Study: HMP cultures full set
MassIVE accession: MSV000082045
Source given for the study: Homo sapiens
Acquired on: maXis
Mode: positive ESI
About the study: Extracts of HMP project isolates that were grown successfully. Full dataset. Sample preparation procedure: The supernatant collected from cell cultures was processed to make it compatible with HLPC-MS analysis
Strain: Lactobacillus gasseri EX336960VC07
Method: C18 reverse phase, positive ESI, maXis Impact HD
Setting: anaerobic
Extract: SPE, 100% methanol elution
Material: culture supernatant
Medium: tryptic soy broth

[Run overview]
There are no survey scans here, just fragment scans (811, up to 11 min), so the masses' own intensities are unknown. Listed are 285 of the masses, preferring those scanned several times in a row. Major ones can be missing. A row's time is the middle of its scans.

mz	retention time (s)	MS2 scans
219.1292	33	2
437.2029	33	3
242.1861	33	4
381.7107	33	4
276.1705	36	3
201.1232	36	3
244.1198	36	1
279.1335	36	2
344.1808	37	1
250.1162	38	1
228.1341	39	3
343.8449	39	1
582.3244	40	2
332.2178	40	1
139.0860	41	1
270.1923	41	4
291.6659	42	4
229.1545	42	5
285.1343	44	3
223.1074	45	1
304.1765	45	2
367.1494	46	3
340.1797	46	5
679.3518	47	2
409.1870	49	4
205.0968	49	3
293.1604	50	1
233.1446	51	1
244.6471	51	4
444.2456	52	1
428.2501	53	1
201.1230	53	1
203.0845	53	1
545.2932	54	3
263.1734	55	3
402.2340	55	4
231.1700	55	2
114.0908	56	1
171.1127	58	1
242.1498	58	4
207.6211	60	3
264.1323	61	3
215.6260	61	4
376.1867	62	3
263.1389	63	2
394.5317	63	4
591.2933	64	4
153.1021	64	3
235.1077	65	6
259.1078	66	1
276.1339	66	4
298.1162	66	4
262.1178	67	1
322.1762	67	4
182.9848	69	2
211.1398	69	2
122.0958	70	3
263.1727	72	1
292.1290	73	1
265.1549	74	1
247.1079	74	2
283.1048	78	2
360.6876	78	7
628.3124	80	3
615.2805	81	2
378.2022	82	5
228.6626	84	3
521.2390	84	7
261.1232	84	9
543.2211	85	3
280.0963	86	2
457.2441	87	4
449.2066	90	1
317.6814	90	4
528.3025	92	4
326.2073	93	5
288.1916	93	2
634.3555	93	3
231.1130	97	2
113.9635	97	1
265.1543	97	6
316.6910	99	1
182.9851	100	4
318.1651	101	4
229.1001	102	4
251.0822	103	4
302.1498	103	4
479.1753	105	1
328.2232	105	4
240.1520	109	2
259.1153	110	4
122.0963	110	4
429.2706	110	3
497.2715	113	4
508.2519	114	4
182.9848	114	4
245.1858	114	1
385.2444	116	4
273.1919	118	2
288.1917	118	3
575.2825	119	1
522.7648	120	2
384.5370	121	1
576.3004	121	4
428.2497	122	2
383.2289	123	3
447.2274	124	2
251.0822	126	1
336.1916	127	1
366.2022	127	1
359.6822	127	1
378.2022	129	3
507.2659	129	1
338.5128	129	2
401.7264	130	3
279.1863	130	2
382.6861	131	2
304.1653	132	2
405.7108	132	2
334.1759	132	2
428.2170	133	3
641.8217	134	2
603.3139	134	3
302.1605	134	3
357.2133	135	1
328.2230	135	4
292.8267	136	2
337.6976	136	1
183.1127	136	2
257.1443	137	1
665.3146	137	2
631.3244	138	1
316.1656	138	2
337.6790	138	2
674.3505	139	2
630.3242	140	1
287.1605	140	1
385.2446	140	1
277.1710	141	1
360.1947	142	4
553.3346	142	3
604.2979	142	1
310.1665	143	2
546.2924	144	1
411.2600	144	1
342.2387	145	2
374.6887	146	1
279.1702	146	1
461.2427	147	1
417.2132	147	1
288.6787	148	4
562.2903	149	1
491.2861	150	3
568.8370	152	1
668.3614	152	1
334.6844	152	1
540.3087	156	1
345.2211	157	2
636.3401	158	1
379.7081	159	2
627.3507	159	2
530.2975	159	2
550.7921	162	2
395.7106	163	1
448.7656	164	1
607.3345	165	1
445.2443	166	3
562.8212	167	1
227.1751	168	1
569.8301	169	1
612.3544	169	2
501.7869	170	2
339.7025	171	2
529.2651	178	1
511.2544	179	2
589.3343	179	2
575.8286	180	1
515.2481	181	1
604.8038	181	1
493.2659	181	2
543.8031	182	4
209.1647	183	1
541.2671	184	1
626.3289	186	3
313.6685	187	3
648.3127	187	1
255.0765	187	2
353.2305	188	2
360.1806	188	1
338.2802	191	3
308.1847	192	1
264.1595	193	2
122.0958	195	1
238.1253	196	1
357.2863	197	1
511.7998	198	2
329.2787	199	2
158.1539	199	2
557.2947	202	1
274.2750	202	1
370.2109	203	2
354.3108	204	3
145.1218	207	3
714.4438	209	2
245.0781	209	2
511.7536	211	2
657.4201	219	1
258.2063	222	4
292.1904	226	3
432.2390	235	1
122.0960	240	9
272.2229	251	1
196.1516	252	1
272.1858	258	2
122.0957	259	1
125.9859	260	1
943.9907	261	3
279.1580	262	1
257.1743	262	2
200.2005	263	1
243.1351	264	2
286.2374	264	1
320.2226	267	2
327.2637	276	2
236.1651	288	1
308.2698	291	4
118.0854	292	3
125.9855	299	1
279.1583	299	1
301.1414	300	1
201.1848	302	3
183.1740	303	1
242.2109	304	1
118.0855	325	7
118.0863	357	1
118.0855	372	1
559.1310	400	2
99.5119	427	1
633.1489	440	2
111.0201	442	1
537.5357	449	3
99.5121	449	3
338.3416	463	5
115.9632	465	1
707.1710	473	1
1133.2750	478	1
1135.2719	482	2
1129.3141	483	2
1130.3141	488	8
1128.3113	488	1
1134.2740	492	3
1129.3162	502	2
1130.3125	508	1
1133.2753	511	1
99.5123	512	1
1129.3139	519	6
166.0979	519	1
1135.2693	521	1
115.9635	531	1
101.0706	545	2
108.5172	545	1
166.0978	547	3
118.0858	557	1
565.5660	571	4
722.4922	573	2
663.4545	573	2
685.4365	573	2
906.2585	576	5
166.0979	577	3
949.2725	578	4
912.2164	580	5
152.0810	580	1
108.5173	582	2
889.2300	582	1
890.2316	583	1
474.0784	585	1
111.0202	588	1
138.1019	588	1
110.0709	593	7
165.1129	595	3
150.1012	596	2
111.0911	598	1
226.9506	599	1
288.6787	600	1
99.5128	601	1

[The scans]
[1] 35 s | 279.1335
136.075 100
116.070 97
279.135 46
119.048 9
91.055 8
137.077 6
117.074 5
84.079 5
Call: C14H18N2O4, seen as [M+H]+. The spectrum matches tyrosyl-proline, NC(Cc1ccc(O)cc1)C(=O)N1CCCC1C(=O)O (MSI level 2). (Organic acids and derivatives / Carboxylic acids and derivatives).
Fragment ions:
- 84.079 C5H10N+
- 91.055 C7H7+ benzyl/tropylium
- 116.070 C5H10NO2+ from *N1CCCC1C(=O)O
- 119.048 C8H7O+
- 136.075 C8H10NO+ tyrosine immonium
- 279.135 C14H19N2O4+ (precursor)

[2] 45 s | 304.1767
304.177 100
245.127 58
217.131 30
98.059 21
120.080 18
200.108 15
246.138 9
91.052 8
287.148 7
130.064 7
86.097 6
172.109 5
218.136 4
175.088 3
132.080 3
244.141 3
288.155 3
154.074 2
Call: Likely N=C(N)NCCCC1NC(=O)C(Cc2ccccc2)NC1=O or a close isomer (C15H21N5O2, [M+H]+). Class: Carboxylic acids and derivatives.
Fragment ions:
- 86.097 C5H12N+
- 98.059 C5H8NO+
- 120.080 C8H10N+
- 130.064 C9H8N+
- 132.080 C9H10N+
- 245.127 C14H17N2O2+ loss of CH5N3
- 287.148 C15H19N4O2+ loss of NH3
- 304.177 C15H22N5O2+ (precursor)

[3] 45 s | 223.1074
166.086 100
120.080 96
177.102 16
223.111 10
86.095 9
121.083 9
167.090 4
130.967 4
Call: Level 3: C11H14N2O3 | [M+H]+ | Glycyl-L-phenylalanine or isomer | C(=O)(O)C(Cc1ccccc1)NC(=O)CN. Compound class: Carboxylic acids and derivatives.
Fragment ions:
- 120.080 C8H10N+
- 166.086 C9H12NO2+ loss of C2H3NO
- 177.102 C10H13N2O+ loss of CH2O2

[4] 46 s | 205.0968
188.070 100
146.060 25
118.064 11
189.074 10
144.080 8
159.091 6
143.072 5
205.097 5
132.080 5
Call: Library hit: Tryptophan; C11H12N2O2; [M+H]+; NC(Cc1c[nH]c2ccccc12)C(=O)O. The spectrum does not separate it from O=C(O)CNCc1c[nH]c2ccccc12. Compound class: Indoles and derivatives.
Fragment ions:
- 118.064 C8H8N+ loss of C3H5NO2
- 132.080 C9H10N+ loss of C2H3NO2
- 144.080 C10H10N+ loss of CH3NO2
- 146.060 C9H8NO+ loss of C2H5NO
- 159.091 C10H11N2+ loss of CH2O2
- 188.070 C11H10NO2+ loss of NH3
- 205.097 C11H13N2O2+ (precursor)

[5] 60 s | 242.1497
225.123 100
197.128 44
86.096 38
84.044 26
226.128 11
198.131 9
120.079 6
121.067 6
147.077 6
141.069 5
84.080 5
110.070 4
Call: [M+H]+ of C11H19N3O3; a weak lead is CC(C)CC1NC(=O)C(CCC(N)=O)NC1=O or something close to it. Class: Carboxylic acids and derivatives.
Fragment ions:
- 84.044 C4H6NO+
- 84.080 C5H10N+
- 86.096 C5H12N+
- 110.070 C5H8N3+
- 147.077 C5H11N2O3+ loss of C6H9N
- 197.128 C10H17N2O2+ loss of CH3NO
- 225.123 C11H17N2O3+ loss of NH3

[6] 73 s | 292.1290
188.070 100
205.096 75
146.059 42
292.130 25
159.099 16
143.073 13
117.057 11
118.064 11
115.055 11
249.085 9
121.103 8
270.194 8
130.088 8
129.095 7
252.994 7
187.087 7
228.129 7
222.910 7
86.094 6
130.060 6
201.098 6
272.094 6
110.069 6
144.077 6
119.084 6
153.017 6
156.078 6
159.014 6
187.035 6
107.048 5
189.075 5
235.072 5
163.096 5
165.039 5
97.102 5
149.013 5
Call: Likely NC(CO)C(=O)NC(Cc1c[nH]c2ccccc12)C(=O)O or a close isomer (C14H17N3O4, [M+H]+). Class: Carboxylic acids and derivatives.
Fragment ions:
- 97.102 C7H13+
- 115.055 C9H7+
- 117.057 C8H7N+•
- 118.064 C8H8N+
- 130.060 C4H8N3O2+
- 143.073 C10H9N+•
- 146.059 C9H8NO+
- 153.017 C7H5O4+
- 187.087 C11H11N2O+
- 188.070 C11H10NO2+
- 205.096 C11H13N2O2+ loss of C3H5NO2
- 235.072 C11H11N2O4+ loss of C3H7N
- 249.085 C12H13N2O4+ loss of C2H5N
- 292.130 C14H18N3O4+ (precursor)

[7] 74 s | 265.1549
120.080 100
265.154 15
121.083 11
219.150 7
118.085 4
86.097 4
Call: Likely Phenylalanylvaline, CC(C)C(NC(=O)C(N)Cc1ccccc1)C(=O)O or a close isomer (C14H20N2O3, [M+H]+). Class: Carboxylic acids and derivatives.
Fragment ions:
- 86.097 C5H12N+
- 118.085 C5H12NO2+
- 120.080 C8H10N+
- 219.150 C13H19N2O+ loss of CH2O2
- 265.154 C14H21N2O3+ (precursor)

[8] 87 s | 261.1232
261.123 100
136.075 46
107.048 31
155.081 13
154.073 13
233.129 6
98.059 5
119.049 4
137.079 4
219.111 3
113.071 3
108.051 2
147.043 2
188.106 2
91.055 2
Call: cyclo(tyrosyl-prolyl), C14H16N2O3, [M+H]+, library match (level 2). SMILES c1(O)ccc(CC2N=C(O)C3CCCN3C2=O)cc1. Belongs to Organic acids and derivatives / Carboxylic acids and derivatives.
Fragment ions:
- 91.055 C7H7+ benzyl/tropylium
- 98.059 C5H8NO+
- 107.048 C7H7O+ hydroxybenzyl
- 113.071 C5H9N2O+
- 119.049 C8H7O+
- 136.075 C8H10NO+ tyrosine immonium
- 147.043 C9H7O2+
- 154.073 C7H10N2O2+•
- 155.081 C7H11N2O2+ from *C1N=C(O)C2CCCN2C1=O
- 188.106 C12H14NO+ loss of C2H3NO2
- 233.129 C13H17N2O2+ loss of CO
- 261.123 C14H17N2O3+ (precursor)

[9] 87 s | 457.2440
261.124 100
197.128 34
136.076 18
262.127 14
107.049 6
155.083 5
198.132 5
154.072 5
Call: [M+H]+ of C24H32N4O5; a weak lead is Mabetailiamide, CC(C)C1NC(=O)C2CCCN2C(=O)C(Cc2ccc(O)cc2)NC(=O)C2CCCN2C1=O or something close to it. Class: Carboxylic acids and derivatives.
Fragment ions:
- 107.049 C7H7O+
- 136.076 C8H10NO+
- 197.128 C10H17N2O2+
- 261.124 C14H17N2O3+

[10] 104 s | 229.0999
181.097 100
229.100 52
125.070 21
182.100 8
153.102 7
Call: [M+H]+ of C10H16N2O2S; a weak lead is cyclo(methionylpropyl), CSCCC1NC(=O)C2CCCN2C1=O or something close to it.
Fragment ions:
- 125.070 C6H9N2O+
- 153.102 C8H13N2O+ loss of C2H4OS
- 181.097 C9H13N2O2+ loss of CH4S
- 229.100 C10H17N2O2S+ (precursor)

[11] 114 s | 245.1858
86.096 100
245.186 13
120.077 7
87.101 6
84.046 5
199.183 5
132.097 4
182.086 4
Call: [M+H]+ of C12H24N2O3; a weak lead is Leucylleucine, CC(C)CC(N)C(=O)NC(CC(C)C)C(=O)O or something close to it. Class: Carboxylic acids and derivatives. This scan alone may not settle the call.
Fragment ions:
- 86.096 C5H12N+
- 245.186 C12H25N2O3+ (precursor)
Candidates for C12H24N2O3 [M+H]+, with the chance of each:
- 0.35 Leucylleucine, CC(C)CC(N)C(=O)NC(CC(C)C)C(=O)O
- 0.04 H-Leu-Ile-OH, CCC(C)C(NC(=O)C(N)CC(C)C)C(=O)O
- 0.61 not listed

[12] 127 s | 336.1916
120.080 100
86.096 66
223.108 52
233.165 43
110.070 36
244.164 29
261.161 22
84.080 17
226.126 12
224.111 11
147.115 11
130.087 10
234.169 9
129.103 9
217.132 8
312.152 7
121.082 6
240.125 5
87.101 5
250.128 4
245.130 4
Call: [M+H]+ of C17H25N3O4; a weak lead is Leu-Phe-Gly, CC(C)CC(N)C(=O)NC(Cc1ccccc1)C(=O)NCC(=O)O or something close to it. Class: Polypeptides.
Fragment ions:
- 84.080 C5H10N+
- 86.096 C5H12N+
- 110.070 C5H8N3+
- 120.080 C8H10N+
- 129.103 C6H13N2O+
- 130.087 C6H12NO2+
- 217.132 C13H17N2O+
- 223.108 C11H15N2O3+
- 233.165 C14H21N2O+
- 244.164 C11H22N3O3+ loss of C6H4O
- 261.161 C15H21N2O2+ loss of C2H5NO2
Candidates for C17H25N3O4 [M+H]+, with the chance of each:
- 0.38 Leu-Phe-Gly, CC(C)CC(N)C(=O)NC(Cc1ccccc1)C(=O)NCC(=O)O
- 0.07 Ile-Phe-Gly, CCC(C)C(N)C(=O)NC(Cc1ccccc1)C(=O)NCC(=O)O
- 0.55 not listed

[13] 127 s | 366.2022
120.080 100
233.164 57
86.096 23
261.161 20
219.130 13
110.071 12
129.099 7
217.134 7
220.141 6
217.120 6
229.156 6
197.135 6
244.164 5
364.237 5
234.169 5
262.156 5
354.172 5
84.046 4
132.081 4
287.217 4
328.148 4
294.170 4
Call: [M+H]+ of C18H27N3O5; a weak lead is Phe-Leu-Ser, CC(C)CC(NC(=O)C(N)Cc1ccccc1)C(=O)NC(CO)C(=O)O or something close to it. Class: Polypeptides.
Fragment ions:
- 86.096 C5H12N+
- 110.071 C5H8N3+
- 120.080 C8H10N+
- 132.081 C9H10N+
- 217.134 C13H17N2O+
- 233.164 C14H21N2O+
- 244.164 C11H22N3O3+
- 261.161 C15H21N2O2+
- 294.170 C16H24NO4+ loss of C2H4N2O
Candidates for C18H27N3O5 [M+H]+, with the chance of each:
- 0.21 Phe-Leu-Ser, CC(C)CC(NC(=O)C(N)Cc1ccccc1)C(=O)NC(CO)C(=O)O
- 0.14 Phe-Ile-Ser, CCC(C)C(NC(=O)C(N)Cc1ccccc1)C(=O)NC(CO)C(=O)O
- 0.03 Leu-Phe-Ser, CC(C)CC(N)C(=O)NC(Cc1ccccc1)C(=O)NC(CO)C(=O)O
- 0.62 not listed

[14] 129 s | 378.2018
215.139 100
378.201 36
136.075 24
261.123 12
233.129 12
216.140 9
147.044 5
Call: Likely Tyr-Pro-Val, CC(C)C(NC(=O)C1CCCN1C(=O)C(N)Cc1ccc(O)cc1)C(=O)O or a close isomer (C19H27N3O5, [M+H]+). Class: Carboxylic acids and derivatives.
Fragment ions:
- 136.075 C8H10NO+
- 147.044 C9H7O2+
- 215.139 C10H19N2O3+
- 261.123 C14H17N2O3+
- 378.201 C19H28N3O5+ (precursor)

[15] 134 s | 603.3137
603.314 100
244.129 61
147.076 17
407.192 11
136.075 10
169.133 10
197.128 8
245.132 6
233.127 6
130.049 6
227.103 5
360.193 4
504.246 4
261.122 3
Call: Likely CC(C)C(N)C(=O)N1CCCC1C(=O)NC(Cc1ccc(O)cc1)C(=O)N1CCCC1C(=O)NC(CCC(N)=O)C(=O)O or a close isomer (C29H42N6O8, [M+H]+). Class: Polypeptides.
Fragment ions:
- 130.049 C5H8NO3+
- 136.075 C8H10NO+
- 147.076 C5H11N2O3+
- 169.133 C9H17N2O+
- 197.128 C10H17N2O2+
- 233.127 C13H17N2O2+
- 244.129 C10H18N3O4+
- 261.122 C14H17N2O3+
- 603.314 C29H43N6O8+ (precursor)

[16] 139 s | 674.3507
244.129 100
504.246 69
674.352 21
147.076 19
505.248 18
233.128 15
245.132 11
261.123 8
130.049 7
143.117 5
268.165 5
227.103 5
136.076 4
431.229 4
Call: [M+H]+ of C32H47N7O9; a weak lead is CC(N)C(=O)NC(C(=O)N1CCCC1C(=O)NC(Cc1ccc(O)cc1)C(=O)N1CCCC1C(=O)NC(CCC(N)=O)C(=O)O)C(C)C or something close to it.
Fragment ions:
- 130.049 C5H8NO3+
- 136.076 C8H10NO+
- 143.117 C7H15N2O+
- 147.076 C5H11N2O3+
- 233.128 C13H17N2O2+
- 261.123 C14H17N2O3+
- 268.165 C13H22N3O3+
- 674.352 C32H48N7O9+ (precursor)

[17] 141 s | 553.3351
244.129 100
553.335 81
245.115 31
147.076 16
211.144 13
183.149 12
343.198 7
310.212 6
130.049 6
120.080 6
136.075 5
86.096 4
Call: [M+H]+ of C26H44N6O7; a weak lead is CC(C)CC(N)C(=O)N1CCCC1C(=O)NC(C(=O)N1CCCC1C(=O)NC(CCC(N)=O)C(=O)O)C(C)C or something close to it.
Fragment ions:
- 86.096 C5H12N+
- 120.080 C8H10N+
- 130.049 C5H8NO3+
- 136.075 C8H10NO+
- 147.076 C5H11N2O3+
- 183.149 C10H19N2O+
- 211.144 C11H19N2O2+
- 244.129 C10H18N3O4+
- 310.212 C16H28N3O3+
- 553.335 C26H45N6O7+ (precursor)

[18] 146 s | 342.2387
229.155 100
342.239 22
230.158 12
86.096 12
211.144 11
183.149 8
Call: [M+H]+ of diprotin A (C17H31N3O4); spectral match. CCC(C)C(N)C(=O)N1CCCC1C(=O)NC(C(=O)O)C(C)CC No standard was run, so an isomer is possible. (Organic acids and derivatives > Carboxylic acids and derivatives).
Fragment ions:
- 86.096 C5H12N+
- 183.149 C10H19N2O+
- 211.144 C11H19N2O2+
- 229.155 C11H21N2O3+
- 342.239 C17H32N3O4+ (precursor)

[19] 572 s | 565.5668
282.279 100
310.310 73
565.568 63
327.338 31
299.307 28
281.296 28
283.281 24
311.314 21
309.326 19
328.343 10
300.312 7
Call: Likely N-[2-(hexadecanoylamino)ethyl]octadecanamide, CCCCCCCCCCCCCCCCCC(=O)NCCNC(=O)CCCCCCCCCCCCCCC or a close isomer (C36H72N2O2, [M+H]+). Class: Fatty Acyls.
Fragment ions:
- 281.296 C18H37N2+
- 282.279 C18H36NO+
- 299.307 C18H39N2O+
- 309.326 C20H41N2+
- 310.310 C20H40NO+
- 327.338 C20H43N2O+
- 565.568 C36H73N2O2+ (precursor)

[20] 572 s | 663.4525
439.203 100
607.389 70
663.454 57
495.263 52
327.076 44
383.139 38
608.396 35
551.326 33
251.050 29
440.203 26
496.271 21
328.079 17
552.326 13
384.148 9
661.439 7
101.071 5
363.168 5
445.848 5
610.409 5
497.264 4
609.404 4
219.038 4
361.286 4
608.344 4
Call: Formula C42H63O4P, ion [M+H]+. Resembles Tris(2,4-di-tert-butylphenyl)phosphate (CC(C)(C)c1cc(C(C)(C)C)ccc1OP(=O)(Oc1ccc(C(C)(C)C)cc1C(C)(C)C)Oc1ccc(C(C)(C)C)cc1C(C)(C)C) but not peak for peak; possibly an isomer. Belongs to Organic phosphoric acids and derivatives.
Fragment ions:
- 327.076 C18H16O4P+
- 383.139 C22H24O4P+
- 439.203 C26H32O4P+
- 495.263 C30H40O4P+
- 496.271 C30H41O4P+•
- 551.326 C34H48O4P+
- 607.389 C38H56O4P+ loss of C4H8
- 608.396 C38H57O4P+•
- 609.404 C38H58O4P+ loss of C4H6
- 663.454 C42H64O4P+ (precursor)

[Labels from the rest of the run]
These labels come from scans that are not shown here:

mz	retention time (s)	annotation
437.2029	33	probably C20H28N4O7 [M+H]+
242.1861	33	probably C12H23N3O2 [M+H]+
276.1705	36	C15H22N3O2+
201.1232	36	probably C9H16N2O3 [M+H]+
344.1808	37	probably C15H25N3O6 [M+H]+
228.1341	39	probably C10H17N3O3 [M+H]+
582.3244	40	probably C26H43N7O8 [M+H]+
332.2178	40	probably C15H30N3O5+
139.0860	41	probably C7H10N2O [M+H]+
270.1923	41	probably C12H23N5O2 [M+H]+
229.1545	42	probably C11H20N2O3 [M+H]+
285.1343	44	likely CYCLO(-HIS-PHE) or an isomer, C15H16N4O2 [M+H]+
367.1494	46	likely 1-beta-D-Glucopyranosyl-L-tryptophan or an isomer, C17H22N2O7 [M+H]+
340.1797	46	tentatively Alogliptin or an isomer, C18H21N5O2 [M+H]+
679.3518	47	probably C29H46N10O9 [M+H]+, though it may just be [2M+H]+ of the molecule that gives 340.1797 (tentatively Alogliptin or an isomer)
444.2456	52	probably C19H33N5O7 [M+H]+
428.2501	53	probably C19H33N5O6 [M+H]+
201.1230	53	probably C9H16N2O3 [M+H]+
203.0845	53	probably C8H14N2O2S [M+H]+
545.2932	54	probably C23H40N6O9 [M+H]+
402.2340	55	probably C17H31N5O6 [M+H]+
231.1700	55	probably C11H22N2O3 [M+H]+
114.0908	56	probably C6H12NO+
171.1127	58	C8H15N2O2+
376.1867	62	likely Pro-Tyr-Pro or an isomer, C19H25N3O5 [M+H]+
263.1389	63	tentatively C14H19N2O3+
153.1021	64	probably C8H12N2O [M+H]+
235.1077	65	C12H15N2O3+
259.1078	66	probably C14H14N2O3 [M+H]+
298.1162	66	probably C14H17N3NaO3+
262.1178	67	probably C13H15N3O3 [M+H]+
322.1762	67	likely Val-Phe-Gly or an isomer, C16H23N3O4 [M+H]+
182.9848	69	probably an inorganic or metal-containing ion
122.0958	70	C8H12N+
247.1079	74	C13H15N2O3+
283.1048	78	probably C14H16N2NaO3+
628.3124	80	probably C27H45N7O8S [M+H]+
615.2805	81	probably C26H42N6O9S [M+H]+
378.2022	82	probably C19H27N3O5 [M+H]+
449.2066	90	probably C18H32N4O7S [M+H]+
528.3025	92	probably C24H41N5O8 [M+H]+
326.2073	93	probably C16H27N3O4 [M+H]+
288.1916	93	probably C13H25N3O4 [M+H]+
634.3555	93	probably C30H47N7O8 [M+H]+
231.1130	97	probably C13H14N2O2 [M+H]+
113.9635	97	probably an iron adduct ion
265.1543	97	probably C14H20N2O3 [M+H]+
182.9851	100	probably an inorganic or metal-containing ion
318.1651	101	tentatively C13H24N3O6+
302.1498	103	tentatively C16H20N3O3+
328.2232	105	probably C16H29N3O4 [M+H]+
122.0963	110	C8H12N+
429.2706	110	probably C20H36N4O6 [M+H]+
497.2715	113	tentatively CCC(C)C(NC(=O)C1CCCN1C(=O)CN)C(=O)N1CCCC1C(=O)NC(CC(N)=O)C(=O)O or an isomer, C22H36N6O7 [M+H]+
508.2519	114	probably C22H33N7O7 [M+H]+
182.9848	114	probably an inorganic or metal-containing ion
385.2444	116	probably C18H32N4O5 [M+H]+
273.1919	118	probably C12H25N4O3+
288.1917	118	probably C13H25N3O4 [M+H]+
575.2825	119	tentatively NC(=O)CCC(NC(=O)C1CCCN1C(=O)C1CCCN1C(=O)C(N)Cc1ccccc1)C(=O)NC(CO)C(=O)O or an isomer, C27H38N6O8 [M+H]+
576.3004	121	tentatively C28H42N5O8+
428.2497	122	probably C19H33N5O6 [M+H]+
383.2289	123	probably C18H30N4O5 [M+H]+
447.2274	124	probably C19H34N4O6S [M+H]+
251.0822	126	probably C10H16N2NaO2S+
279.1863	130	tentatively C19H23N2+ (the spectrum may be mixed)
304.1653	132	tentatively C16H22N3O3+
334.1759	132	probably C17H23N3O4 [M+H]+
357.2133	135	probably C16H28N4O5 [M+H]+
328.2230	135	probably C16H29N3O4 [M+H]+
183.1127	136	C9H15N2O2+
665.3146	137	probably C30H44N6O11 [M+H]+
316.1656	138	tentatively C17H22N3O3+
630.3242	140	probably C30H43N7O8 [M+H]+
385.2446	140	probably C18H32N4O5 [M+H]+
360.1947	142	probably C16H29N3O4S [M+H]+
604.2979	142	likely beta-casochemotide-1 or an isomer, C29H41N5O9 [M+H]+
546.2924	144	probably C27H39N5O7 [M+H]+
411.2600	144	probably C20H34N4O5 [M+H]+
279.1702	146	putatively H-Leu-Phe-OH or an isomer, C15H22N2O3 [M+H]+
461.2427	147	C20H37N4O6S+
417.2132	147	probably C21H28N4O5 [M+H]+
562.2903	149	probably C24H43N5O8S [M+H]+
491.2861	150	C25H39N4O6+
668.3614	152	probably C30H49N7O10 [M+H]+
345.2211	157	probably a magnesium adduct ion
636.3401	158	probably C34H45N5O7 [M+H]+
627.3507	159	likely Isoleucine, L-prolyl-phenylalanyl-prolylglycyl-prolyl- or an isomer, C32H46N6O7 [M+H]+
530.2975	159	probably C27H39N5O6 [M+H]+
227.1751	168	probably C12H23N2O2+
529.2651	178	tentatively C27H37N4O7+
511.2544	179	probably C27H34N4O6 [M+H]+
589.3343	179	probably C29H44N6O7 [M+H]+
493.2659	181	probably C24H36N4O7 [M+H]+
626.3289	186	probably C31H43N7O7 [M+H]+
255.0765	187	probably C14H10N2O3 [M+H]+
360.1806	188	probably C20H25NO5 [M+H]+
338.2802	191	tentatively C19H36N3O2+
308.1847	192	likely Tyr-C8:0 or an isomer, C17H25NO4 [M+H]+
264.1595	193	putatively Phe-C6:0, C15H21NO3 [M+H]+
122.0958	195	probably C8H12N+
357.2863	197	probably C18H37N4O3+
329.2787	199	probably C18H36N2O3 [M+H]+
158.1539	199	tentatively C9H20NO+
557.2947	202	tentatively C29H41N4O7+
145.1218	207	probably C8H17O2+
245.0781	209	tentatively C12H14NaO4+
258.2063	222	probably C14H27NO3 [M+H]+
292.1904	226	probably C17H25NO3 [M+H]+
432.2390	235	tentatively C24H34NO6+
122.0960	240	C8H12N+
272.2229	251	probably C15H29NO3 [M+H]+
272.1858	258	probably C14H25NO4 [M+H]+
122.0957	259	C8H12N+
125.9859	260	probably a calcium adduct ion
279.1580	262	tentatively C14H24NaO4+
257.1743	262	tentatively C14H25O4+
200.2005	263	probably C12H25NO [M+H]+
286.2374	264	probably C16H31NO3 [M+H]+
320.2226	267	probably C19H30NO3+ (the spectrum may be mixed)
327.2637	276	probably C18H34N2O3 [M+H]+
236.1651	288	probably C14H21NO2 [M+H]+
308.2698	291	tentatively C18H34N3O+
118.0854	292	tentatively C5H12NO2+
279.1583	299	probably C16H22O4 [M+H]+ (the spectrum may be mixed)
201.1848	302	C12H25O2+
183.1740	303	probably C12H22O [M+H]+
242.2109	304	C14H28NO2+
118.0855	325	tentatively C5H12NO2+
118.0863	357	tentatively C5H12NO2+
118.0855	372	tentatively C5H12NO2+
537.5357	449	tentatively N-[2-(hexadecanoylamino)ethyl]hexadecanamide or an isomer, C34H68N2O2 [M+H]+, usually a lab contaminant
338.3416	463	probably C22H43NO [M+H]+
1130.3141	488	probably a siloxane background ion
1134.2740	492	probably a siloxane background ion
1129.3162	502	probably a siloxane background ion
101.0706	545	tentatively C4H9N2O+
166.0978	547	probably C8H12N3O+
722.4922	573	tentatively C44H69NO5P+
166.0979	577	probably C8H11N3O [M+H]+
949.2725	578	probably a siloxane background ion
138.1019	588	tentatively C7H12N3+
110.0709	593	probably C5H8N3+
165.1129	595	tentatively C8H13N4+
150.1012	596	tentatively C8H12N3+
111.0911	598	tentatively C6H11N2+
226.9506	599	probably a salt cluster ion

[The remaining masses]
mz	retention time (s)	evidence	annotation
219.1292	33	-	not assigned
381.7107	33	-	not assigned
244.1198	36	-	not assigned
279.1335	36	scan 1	putatively tyrosyl-proline, C14H18N2O4 [M+H]+
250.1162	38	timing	probably [M+Na]+ of the molecule that gives 228.1341 (C10H17N3O3)
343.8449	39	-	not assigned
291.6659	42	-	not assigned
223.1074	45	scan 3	tentatively Glycyl-L-phenylalanine or an isomer, C11H14N2O3 [M+H]+
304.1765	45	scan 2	likely N=C(N)NCCCC1NC(=O)C(Cc2ccccc2)NC1=O or an isomer, C15H21N5O2 [M+H]+
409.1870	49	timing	probably [2M+H]+ of the molecule that gives 205.0968 (putatively Tryptophan or an isomer)
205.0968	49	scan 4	putatively Tryptophan or an isomer, C11H12N2O2 [M+H]+
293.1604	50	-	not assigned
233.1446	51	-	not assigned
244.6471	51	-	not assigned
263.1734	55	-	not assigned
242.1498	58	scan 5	tentatively CC(C)CC1NC(=O)C(CCC(N)=O)NC1=O or an isomer, C11H19N3O3 [M+H]+
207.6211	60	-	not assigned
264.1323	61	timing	probably [M+Na]+ of the molecule that gives 242.1498 (tentatively CC(C)CC1NC(=O)C(CCC(N)=O)NC1=O or an isomer)
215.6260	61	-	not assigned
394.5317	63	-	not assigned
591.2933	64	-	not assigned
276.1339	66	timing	probably [M+NH4]+ of the molecule that gives 259.1078 (C14H14N2O3)
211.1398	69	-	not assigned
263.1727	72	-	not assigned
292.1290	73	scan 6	likely NC(CO)C(=O)NC(Cc1c[nH]c2ccccc12)C(=O)O or an isomer, C14H17N3O4 [M+H]+
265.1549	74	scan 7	likely Phenylalanylvaline or an isomer, C14H20N2O3 [M+H]+
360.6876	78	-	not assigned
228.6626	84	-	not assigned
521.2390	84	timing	probably [2M+H]+ of the molecule that gives 261.1232 (putatively cyclo(tyrosyl-prolyl))
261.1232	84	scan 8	putatively cyclo(tyrosyl-prolyl), C14H16N2O3 [M+H]+
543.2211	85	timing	probably [2M+Na]+ of the molecule that gives 261.1232 (putatively cyclo(tyrosyl-prolyl))
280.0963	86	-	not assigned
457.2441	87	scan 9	tentatively Mabetailiamide or an isomer, C24H32N4O5 [M+H]+
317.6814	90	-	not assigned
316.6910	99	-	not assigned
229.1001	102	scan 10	tentatively cyclo(methionylpropyl) or an isomer, C10H16N2O2S [M+H]+
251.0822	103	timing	probably [M+Na]+ of the molecule that gives 229.1001 (tentatively cyclo(methionylpropyl) or an isomer)
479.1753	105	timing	probably [2M+Na]+ of the molecule that gives 229.1001 (tentatively cyclo(methionylpropyl) or an isomer)
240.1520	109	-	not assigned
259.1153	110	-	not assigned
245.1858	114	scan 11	tentatively Leucylleucine or an isomer, C12H24N2O3 [M+H]+
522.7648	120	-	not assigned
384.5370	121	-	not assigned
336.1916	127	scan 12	tentatively Leu-Phe-Gly or an isomer, C17H25N3O4 [M+H]+
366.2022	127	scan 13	tentatively Phe-Leu-Ser or an isomer, C18H27N3O5 [M+H]+
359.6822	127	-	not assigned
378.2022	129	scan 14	likely Tyr-Pro-Val or an isomer, C19H27N3O5 [M+H]+
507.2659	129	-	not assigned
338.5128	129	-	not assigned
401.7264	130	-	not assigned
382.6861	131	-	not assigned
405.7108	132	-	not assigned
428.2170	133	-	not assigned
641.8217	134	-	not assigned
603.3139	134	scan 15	likely CC(C)C(N)C(=O)N1CCCC1C(=O)NC(Cc1ccc(O)cc1)C(=O)N1CCCC1C(=O)NC(CCC(N)=O)C(=O)O or an isomer, C29H42N6O8 [M+H]+
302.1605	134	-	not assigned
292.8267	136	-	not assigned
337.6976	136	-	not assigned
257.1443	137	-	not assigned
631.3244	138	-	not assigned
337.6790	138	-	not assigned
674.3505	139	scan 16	tentatively CC(N)C(=O)NC(C(=O)N1CCCC1C(=O)NC(Cc1ccc(O)cc1)C(=O)N1CCCC1C(=O)NC(CCC(N)=O)C(=O)O)C(C)C or an isomer, C32H47N7O9 [M+H]+
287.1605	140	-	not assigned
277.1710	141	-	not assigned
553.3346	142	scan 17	tentatively CC(C)CC(N)C(=O)N1CCCC1C(=O)NC(C(=O)N1CCCC1C(=O)NC(CCC(N)=O)C(=O)O)C(C)C or an isomer, C26H44N6O7 [M+H]+
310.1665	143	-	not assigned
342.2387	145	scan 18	putatively diprotin A or an isomer, C17H31N3O4 [M+H]+
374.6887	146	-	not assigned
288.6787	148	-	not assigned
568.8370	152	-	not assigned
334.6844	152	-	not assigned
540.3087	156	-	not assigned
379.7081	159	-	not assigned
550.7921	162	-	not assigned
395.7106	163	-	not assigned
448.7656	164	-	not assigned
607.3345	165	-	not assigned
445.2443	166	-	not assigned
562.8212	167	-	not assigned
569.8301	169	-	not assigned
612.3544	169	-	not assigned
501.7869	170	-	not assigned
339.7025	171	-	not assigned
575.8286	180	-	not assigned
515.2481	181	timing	probably [M+Na]+ of the molecule that gives 493.2659 (C24H36N4O7)
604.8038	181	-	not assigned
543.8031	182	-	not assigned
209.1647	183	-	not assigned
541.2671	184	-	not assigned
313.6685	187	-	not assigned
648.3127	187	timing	probably [M+Na]+ of the molecule that gives 626.3289 (C31H43N7O7)
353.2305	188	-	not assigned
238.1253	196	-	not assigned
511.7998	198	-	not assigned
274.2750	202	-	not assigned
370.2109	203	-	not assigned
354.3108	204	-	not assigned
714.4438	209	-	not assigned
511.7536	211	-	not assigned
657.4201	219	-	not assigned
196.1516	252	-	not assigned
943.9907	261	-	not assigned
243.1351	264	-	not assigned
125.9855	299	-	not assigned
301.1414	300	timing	probably [M+Na]+ of the molecule that gives 279.1583 (C16H22O4)
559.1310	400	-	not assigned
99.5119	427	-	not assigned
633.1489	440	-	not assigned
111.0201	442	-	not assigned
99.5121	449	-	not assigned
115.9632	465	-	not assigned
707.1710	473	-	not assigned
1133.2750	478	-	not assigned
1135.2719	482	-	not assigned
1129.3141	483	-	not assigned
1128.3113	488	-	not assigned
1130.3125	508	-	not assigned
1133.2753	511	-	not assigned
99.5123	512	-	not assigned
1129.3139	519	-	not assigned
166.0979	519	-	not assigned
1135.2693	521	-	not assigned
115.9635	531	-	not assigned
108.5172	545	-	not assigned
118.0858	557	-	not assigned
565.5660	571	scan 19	likely N-[2-(hexadecanoylamino)ethyl]octadecanamide or an isomer, C36H72N2O2 [M+H]+, usually a lab contaminant
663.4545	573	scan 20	tentatively Tris(2,4-di-tert-butylphenyl)phosphate or an isomer, C42H63O4P [M+H]+, usually a lab contaminant
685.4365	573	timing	probably [M+Na]+ of the molecule that gives 663.4545 (tentatively Tris(2,4-di-tert-butylphenyl)phosphate or an isomer), usually a lab contaminant
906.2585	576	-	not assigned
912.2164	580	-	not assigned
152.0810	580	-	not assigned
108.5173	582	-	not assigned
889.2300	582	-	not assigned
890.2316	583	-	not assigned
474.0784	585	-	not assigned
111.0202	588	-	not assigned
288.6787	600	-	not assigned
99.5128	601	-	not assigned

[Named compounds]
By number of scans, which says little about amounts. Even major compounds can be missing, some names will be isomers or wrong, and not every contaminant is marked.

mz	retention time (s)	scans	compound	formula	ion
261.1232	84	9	putatively cyclo(tyrosyl-prolyl)	C14H16N2O3	[M+H]+
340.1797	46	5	tentatively Alogliptin or an isomer	C18H21N5O2	[M+H]+
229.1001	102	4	tentatively cyclo(methionylpropyl) or an isomer	C10H16N2O2S	[M+H]+
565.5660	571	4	likely N-[2-(hexadecanoylamino)ethyl]octadecanamide or an isomer, usually a lab contaminant	C36H72N2O2	[M+H]+
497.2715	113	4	tentatively CCC(C)C(NC(=O)C1CCCN1C(=O)CN)C(=O)N1CCCC1C(=O)NC(CC(N)=O)C(=O)O or an isomer	C22H36N6O7	[M+H]+
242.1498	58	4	tentatively CC(C)CC1NC(=O)C(CCC(N)=O)NC1=O or an isomer	C11H19N3O3	[M+H]+
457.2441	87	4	tentatively Mabetailiamide or an isomer	C24H32N4O5	[M+H]+
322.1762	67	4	likely Val-Phe-Gly or an isomer	C16H23N3O4	[M+H]+
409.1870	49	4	putatively Tryptophan or an isomer	C11H12N2O2	probably [2M+H]+
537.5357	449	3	tentatively N-[2-(hexadecanoylamino)ethyl]hexadecanamide or an isomer, usually a lab contaminant	C34H68N2O2	[M+H]+
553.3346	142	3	tentatively CC(C)CC(N)C(=O)N1CCCC1C(=O)NC(C(=O)N1CCCC1C(=O)NC(CCC(N)=O)C(=O)O)C(C)C or an isomer	C26H44N6O7	[M+H]+
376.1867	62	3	likely Pro-Tyr-Pro or an isomer	C19H25N3O5	[M+H]+
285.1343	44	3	likely CYCLO(-HIS-PHE) or an isomer	C15H16N4O2	[M+H]+
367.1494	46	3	likely 1-beta-D-Glucopyranosyl-L-tryptophan or an isomer	C17H22N2O7	[M+H]+
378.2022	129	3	likely Tyr-Pro-Val or an isomer	C19H27N3O5	[M+H]+
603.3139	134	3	likely CC(C)C(N)C(=O)N1CCCC1C(=O)NC(Cc1ccc(O)cc1)C(=O)N1CCCC1C(=O)NC(CCC(N)=O)C(=O)O or an isomer	C29H42N6O8	[M+H]+
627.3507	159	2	likely Isoleucine, L-prolyl-phenylalanyl-prolylglycyl-prolyl- or an isomer	C32H46N6O7	[M+H]+
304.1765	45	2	likely N=C(N)NCCCC1NC(=O)C(Cc2ccccc2)NC1=O or an isomer	C15H21N5O2	[M+H]+
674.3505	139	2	tentatively CC(N)C(=O)NC(C(=O)N1CCCC1C(=O)NC(Cc1ccc(O)cc1)C(=O)N1CCCC1C(=O)NC(CCC(N)=O)C(=O)O)C(C)C or an isomer	C32H47N7O9	[M+H]+
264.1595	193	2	putatively Phe-C6:0	C15H21NO3	[M+H]+
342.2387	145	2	putatively diprotin A or an isomer	C17H31N3O4	[M+H]+
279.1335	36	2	putatively tyrosyl-proline	C14H18N2O4	[M+H]+
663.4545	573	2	tentatively Tris(2,4-di-tert-butylphenyl)phosphate or an isomer, usually a lab contaminant	C42H63O4P	[M+H]+
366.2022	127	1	tentatively Phe-Leu-Ser or an isomer	C18H27N3O5	[M+H]+
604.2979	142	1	likely beta-casochemotide-1 or an isomer	C29H41N5O9	[M+H]+
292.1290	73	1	likely NC(CO)C(=O)NC(Cc1c[nH]c2ccccc12)C(=O)O or an isomer	C14H17N3O4	[M+H]+
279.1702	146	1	putatively H-Leu-Phe-OH or an isomer	C15H22N2O3	[M+H]+
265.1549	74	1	likely Phenylalanylvaline or an isomer	C14H20N2O3	[M+H]+
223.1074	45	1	tentatively Glycyl-L-phenylalanine or an isomer	C11H14N2O3	[M+H]+
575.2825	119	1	tentatively NC(=O)CCC(NC(=O)C1CCCN1C(=O)C1CCCN1C(=O)C(N)Cc1ccccc1)C(=O)NC(CO)C(=O)O or an isomer	C27H38N6O8	[M+H]+
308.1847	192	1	likely Tyr-C8:0 or an isomer	C17H25NO4	[M+H]+
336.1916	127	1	tentatively Leu-Phe-Gly or an isomer	C17H25N3O4	[M+H]+
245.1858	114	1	tentatively Leucylleucine or an isomer	C12H24N2O3	[M+H]+